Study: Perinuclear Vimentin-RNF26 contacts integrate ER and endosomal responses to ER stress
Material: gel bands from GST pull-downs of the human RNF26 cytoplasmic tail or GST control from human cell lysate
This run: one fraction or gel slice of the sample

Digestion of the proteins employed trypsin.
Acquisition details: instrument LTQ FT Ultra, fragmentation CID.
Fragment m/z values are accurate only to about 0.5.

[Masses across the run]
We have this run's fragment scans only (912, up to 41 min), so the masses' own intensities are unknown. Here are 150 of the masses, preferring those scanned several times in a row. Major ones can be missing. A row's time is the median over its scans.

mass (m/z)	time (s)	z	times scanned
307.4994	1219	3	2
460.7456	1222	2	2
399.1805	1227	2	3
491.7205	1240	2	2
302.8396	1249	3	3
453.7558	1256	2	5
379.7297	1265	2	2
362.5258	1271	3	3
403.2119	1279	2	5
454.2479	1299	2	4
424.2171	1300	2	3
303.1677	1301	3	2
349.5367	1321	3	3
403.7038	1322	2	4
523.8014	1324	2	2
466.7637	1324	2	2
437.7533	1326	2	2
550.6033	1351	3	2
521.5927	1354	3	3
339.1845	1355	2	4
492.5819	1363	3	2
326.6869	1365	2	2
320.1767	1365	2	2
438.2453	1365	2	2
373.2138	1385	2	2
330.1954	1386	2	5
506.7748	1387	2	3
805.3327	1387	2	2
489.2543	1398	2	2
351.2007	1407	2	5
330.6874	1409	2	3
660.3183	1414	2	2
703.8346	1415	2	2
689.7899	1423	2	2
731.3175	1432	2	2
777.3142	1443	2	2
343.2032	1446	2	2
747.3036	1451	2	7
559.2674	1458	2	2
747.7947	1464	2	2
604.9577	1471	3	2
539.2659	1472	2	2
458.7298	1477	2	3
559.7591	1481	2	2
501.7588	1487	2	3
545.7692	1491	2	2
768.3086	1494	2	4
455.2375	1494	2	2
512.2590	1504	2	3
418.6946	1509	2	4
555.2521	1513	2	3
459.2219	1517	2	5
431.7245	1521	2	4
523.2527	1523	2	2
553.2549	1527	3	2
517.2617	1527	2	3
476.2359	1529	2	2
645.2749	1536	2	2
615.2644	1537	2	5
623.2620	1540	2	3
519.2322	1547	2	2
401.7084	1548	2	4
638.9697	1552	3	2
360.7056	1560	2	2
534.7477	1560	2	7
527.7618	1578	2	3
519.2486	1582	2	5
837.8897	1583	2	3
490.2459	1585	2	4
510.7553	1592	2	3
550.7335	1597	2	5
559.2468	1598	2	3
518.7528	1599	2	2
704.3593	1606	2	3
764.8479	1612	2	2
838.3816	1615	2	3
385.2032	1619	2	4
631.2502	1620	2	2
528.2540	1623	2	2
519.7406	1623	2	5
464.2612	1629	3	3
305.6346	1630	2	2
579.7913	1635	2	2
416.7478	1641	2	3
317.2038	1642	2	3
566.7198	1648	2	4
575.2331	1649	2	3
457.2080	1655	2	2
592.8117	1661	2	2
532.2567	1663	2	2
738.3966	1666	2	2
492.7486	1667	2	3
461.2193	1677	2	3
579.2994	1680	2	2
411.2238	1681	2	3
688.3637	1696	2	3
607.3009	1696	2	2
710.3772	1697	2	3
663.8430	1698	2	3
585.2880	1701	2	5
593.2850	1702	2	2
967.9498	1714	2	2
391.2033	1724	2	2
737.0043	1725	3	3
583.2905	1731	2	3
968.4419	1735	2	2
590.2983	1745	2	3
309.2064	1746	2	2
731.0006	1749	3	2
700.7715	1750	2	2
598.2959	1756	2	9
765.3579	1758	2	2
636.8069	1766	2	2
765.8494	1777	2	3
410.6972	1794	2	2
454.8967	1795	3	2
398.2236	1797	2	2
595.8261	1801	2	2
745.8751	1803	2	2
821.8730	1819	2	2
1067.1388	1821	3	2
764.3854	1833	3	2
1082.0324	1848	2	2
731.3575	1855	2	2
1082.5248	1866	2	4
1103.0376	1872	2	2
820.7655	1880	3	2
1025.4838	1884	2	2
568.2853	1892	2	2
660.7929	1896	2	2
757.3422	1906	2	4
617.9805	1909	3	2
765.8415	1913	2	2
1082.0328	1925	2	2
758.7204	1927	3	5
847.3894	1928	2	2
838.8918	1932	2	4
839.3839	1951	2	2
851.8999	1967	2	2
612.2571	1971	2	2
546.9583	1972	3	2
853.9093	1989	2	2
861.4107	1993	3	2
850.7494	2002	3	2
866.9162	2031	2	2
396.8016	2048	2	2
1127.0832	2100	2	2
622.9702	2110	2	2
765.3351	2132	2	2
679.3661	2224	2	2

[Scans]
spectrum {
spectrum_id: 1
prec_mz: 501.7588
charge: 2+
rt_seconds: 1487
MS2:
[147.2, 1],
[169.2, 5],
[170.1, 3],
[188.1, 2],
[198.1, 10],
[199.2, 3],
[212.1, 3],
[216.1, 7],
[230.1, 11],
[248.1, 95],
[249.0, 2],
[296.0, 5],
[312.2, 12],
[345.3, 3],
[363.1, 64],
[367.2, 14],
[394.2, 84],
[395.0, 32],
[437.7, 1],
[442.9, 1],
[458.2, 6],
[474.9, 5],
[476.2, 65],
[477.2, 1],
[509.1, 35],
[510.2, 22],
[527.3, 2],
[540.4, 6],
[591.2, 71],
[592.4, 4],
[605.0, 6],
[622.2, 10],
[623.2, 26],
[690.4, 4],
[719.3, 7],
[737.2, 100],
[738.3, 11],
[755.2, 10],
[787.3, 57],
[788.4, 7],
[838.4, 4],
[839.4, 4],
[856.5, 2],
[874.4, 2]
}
Leading candidate: QSPVDIDTK - confident, 99%
Protein: Carbonic anhydrase 2 (CA2, P00921, Bos taurus), a common contaminant
What each peak is: {"b(7)-H2O+": 737.2, "y(2)+": 248.1, "y(7)++ or b(4)-H2O+": 394.2, "y(5)+": 591.2, "y(4)+": 476.2, "y(3)+": 363.1, "y(7)+": 787.3, "b(5)-H2O+": 509.1, "b(6)-NH3+": 623.2, "y(2)-H2O+": 230.1, "b(7)-H2O+ M+1": 738.3, "b(6)-H2O+": 622.2, "b(7)+": 755.2, "b(2)-H2O+": 198.1, "y(7)+ M+1": 788.4, "b(2)+": 216.1, "y(4)-H2O+": 458.2, "b(3)-NH3+": 296.0, "y(6)+": 690.4, "y(5)+ M+1": 592.4, "b(8)-NH3+": 839.4, "b(8)-H2O+": 838.4, "b(5)+": 527.3, "y(8)+": 874.4, "a(2)+": 188.1, "y(4)+ M+1": 477.2}

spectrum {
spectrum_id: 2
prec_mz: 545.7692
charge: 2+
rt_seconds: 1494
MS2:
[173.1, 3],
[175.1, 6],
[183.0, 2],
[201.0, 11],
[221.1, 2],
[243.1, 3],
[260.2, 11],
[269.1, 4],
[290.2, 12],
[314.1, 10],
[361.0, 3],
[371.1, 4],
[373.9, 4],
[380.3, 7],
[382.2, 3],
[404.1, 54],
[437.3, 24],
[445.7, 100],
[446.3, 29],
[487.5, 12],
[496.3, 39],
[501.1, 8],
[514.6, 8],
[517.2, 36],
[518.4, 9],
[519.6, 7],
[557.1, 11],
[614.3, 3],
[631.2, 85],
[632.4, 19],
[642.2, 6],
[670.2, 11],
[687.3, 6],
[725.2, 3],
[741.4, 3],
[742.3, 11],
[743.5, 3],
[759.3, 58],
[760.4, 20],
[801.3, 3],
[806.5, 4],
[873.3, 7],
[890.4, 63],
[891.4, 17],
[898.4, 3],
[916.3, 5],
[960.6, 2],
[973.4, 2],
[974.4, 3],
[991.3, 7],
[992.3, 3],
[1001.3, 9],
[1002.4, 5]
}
Leading candidate: VTMQNLNDR - confident, 99%
Protein: Keratin, type I cytoskeletal 10 (KRT10, P13645) (or a close relative), a common contaminant
What each peak is: {"y(7)++": 445.7, "y(5)+": 631.2, "y(7)+": 890.4, "y(6)+": 759.3, "y(3)+": 404.1, "y(8)++": 496.3, "y(4)+": 517.2, "y(6)+ M+1": 760.4, "y(5)+ M+1": 632.4, "y(7)+ M+1": 891.4, "y(2)+": 290.2, "b(2)+": 201.0, "b(5)-NH3+": 557.1, "y(6)-NH3+": 742.3, "b(6)-NH3+": 670.2, "b(3)-H2O+": 314.1, "y(4)+ M+1": 518.4, "y(8)+": 991.3, "y(6)++": 380.3, "y(7)-NH3+": 873.3, "b(6)+": 687.3, "y(1)+": 175.1, "b(8)+": 916.3, "y(6)-H2O++": 371.1, "y(5)-NH3+": 614.3, "b(8)-H2O+": 898.4, "a(2)+": 173.1, "b(7)+": 801.3, "y(8)+ M+1": 992.3, "y(8)-NH3+": 974.4, "y(6)-NH3+ M+1": 743.5, "b(2)-H2O+": 183.0, "y(8)-H2O+": 973.4}

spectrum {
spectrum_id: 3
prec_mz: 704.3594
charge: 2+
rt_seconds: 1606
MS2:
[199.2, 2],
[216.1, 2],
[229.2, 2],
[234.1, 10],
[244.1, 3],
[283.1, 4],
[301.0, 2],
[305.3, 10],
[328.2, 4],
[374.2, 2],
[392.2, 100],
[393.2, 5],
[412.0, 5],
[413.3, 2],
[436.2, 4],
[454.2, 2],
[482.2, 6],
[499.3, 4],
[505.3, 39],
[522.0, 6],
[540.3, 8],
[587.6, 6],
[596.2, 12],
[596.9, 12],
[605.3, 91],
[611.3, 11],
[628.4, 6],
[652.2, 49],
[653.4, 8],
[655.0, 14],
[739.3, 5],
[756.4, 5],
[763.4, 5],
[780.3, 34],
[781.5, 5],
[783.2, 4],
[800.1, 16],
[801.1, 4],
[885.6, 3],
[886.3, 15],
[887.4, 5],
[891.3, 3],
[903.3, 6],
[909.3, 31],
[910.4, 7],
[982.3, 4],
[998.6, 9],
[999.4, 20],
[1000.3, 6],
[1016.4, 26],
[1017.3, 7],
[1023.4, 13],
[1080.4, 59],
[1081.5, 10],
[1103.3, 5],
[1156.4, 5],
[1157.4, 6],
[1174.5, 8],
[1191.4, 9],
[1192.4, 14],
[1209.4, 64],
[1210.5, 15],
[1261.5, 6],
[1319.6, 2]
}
Leading candidate: VVEGNEQFISASK - confident, 99%
Protein: Serine protease 1 (PRSS1, P00760, Bos taurus), a common contaminant
What each peak is: {"y(4)+": 392.2, "y(11)++": 605.3, "y(11)+": 1209.4, "y(10)+": 1080.4, "y(6)+": 652.2, "y(5)+": 505.3, "y(7)+": 780.3, "y(8)+": 909.3, "b(9)+": 1016.4, "b(9)-NH3+": 999.4, "y(11)+ M+1": 1210.5, "b(8)-NH3+": 886.3, "y(12)++": 655.0, "y(11)-NH3+": 1192.4, "y(9)+": 1023.4, "y(11)-H2O++": 596.2, "b(6)-NH3+": 611.3, "y(3)+": 305.3, "y(2)+": 234.1, "y(10)+ M+1": 1081.5, "y(11)-H2O+": 1191.4, "b(9)-H2O+": 998.6, "y(6)+ M+1": 653.4, "b(11)+": 1174.5, "b(9)+ M+1": 1017.3, "y(8)+ M+1": 910.4, "b(5)-NH3+": 482.2, "b(12)+": 1261.5, "b(11)-NH3+": 1157.4, "b(9)-NH3+ M+1": 1000.3, "b(6)+": 628.4, "b(8)+": 903.3, "y(4)+ M+1": 393.2, "b(10)+": 1103.3, "b(8)-NH3+ M+1": 887.4, "b(7)-NH3+": 739.3, "b(11)-H2O+": 1156.4, "b(7)+": 756.4, "y(7)+ M+1": 781.5, "b(5)+": 499.3, "b(3)+": 328.2, "y(8)-H2O+": 891.3, "y(4)-H2O+": 374.2, "b(2)+": 199.2, "y(2)-H2O+": 216.1}

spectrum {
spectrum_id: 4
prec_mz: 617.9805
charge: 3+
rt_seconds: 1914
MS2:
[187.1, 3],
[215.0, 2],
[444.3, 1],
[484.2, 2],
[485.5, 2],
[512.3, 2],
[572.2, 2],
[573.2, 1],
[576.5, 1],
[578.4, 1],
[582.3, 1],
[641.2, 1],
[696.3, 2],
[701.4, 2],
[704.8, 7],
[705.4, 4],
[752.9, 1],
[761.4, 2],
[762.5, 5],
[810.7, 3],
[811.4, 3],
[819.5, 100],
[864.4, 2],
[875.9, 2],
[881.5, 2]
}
Leading candidate: TLNDMRQEYEQLIAK - confident, 99%
Protein: Keratin, type I cytoskeletal 9 (KRT9, P35527) (or a close relative), a common contaminant
What each peak is: {"y(13)++": 819.5, "y(12)++": 762.5, "a(2)+": 187.1, "y(6)+": 701.4, "b(2)+": 215.0, "y(14)++": 875.9, "y(7)+": 864.4}

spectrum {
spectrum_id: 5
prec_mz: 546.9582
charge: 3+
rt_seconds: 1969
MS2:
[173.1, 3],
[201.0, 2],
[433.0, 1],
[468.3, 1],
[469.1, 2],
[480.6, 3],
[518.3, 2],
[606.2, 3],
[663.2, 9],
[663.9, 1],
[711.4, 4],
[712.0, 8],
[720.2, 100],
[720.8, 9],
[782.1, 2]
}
Leading candidate: SLNNQFASFIDKVR - probable, 90%
Protein: Keratin, type II cytoskeletal 1 (KRT1, P04264) (or a close relative), a common contaminant
What each peak is: {"y(12)++": 720.2, "y(11)++": 663.2, "a(2)+": 173.1, "y(12)+++": 480.6, "y(10)++": 606.2, "y(13)+++": 518.3}

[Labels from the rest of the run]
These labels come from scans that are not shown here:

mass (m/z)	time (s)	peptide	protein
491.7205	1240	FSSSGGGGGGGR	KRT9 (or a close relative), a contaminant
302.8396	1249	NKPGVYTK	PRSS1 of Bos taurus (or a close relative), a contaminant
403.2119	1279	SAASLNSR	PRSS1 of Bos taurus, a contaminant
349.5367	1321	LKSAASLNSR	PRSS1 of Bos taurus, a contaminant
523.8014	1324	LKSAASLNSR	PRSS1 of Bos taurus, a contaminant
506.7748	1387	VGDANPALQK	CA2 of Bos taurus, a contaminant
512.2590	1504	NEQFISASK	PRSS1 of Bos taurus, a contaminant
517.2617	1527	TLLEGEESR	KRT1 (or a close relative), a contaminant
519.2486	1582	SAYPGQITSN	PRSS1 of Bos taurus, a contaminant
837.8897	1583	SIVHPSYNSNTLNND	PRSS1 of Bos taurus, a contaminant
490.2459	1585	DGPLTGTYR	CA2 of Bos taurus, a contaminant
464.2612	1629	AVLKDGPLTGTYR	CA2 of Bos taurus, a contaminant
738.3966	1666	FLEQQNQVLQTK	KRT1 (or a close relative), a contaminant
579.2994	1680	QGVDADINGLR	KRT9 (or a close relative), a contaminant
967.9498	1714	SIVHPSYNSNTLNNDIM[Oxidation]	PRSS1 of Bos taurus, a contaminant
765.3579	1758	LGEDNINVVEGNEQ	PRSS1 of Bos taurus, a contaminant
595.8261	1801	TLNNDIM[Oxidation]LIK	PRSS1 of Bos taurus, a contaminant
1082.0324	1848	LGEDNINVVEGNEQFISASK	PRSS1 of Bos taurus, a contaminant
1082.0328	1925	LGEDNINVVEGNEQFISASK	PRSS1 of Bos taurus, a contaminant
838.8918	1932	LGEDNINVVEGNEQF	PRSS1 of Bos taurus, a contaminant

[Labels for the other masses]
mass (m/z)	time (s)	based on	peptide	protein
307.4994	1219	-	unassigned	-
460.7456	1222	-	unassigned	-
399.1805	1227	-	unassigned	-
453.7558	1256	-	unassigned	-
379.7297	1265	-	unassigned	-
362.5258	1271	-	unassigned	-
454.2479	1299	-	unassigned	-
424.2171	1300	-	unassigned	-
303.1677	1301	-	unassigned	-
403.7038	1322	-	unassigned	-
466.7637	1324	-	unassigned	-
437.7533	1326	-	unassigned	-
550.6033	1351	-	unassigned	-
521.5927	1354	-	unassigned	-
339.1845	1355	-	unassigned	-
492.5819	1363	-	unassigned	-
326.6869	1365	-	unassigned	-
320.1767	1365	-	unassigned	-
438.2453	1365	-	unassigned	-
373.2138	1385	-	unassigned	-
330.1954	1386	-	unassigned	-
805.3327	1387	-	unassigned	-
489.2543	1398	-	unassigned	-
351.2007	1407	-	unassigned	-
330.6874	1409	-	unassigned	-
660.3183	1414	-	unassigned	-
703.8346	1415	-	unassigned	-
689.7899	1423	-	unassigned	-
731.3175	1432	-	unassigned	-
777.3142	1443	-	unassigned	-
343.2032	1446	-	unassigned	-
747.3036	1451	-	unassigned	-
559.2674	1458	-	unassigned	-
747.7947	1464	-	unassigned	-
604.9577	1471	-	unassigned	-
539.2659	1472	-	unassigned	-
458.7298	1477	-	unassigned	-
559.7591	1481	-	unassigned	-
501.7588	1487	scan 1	QSPVDIDTK	CA2 of Bos taurus, a contaminant
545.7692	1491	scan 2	VTMQNLNDR	KRT10 (or a close relative), a contaminant
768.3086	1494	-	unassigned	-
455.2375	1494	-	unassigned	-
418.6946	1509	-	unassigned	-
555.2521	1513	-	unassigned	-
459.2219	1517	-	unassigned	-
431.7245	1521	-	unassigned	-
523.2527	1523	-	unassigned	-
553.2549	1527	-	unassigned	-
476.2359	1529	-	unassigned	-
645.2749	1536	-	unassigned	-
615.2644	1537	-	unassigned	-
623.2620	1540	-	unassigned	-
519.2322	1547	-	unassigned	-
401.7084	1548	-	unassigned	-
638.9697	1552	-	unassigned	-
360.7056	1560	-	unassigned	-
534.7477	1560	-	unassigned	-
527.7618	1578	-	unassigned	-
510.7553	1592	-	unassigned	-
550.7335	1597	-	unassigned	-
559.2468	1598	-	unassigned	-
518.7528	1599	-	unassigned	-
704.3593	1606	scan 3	VVEGNEQFISASK	PRSS1 of Bos taurus, a contaminant
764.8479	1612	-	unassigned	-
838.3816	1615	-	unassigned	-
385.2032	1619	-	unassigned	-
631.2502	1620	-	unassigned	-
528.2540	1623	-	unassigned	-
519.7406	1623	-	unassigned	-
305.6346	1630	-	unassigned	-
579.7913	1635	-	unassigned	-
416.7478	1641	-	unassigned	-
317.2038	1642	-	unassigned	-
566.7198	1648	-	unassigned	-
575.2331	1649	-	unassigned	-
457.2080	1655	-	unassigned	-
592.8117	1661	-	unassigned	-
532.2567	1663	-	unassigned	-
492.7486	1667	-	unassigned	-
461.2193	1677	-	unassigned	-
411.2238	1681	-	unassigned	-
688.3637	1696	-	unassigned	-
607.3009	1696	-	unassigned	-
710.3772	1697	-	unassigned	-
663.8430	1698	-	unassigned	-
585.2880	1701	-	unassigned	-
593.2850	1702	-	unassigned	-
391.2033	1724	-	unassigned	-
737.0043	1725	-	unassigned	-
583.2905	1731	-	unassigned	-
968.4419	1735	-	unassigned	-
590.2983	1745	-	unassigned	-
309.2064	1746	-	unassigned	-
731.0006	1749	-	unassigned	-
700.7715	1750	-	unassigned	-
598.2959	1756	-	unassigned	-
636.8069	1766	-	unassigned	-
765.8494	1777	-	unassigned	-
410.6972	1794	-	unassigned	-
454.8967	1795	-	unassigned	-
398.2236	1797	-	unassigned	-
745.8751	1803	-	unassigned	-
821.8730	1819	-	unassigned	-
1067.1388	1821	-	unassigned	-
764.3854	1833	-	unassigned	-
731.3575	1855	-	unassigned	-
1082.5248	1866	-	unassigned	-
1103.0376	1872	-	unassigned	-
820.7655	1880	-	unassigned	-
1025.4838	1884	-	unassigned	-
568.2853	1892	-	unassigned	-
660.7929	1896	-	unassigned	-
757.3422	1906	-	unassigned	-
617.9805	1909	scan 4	TLNDMRQEYEQLIAK	KRT9 (or a close relative), a contaminant
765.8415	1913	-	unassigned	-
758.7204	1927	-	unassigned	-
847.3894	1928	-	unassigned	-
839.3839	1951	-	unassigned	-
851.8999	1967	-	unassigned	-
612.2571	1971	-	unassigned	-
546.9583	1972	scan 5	SLNNQFASFIDKVR	KRT1 (or a close relative), a contaminant
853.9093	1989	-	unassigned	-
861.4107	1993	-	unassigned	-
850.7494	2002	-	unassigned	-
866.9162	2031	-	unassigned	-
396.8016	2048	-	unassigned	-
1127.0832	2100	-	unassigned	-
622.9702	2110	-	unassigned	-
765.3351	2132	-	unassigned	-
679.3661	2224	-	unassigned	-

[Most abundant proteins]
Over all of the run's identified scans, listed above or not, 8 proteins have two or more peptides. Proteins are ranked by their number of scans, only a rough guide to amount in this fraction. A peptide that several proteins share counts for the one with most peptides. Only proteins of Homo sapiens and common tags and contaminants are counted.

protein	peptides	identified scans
Serine protease 1 (PRSS1, P00760, Bos taurus), a common contaminant	22	73
Keratin, type II cytoskeletal 1 (KRT1, P04264), a common contaminant	24	33
Carbonic anhydrase 2 (CA2, P00921, Bos taurus), a common contaminant	12	21
Keratin, type I cytoskeletal 9 (KRT9, P35527), a common contaminant	11	19
Keratin, type I cytoskeletal 10 (KRT10, P13645), a common contaminant	11	14
Keratin, type II cytoskeletal 2 epidermal (KRT2, P35908), a common contaminant	5	5
Hornerin (HRNR, Q86YZ3), a common contaminant	3	3
Keratin, type II cytoskeletal 6A (KRT6A, P02538) (or a close relative), a common contaminant	2	2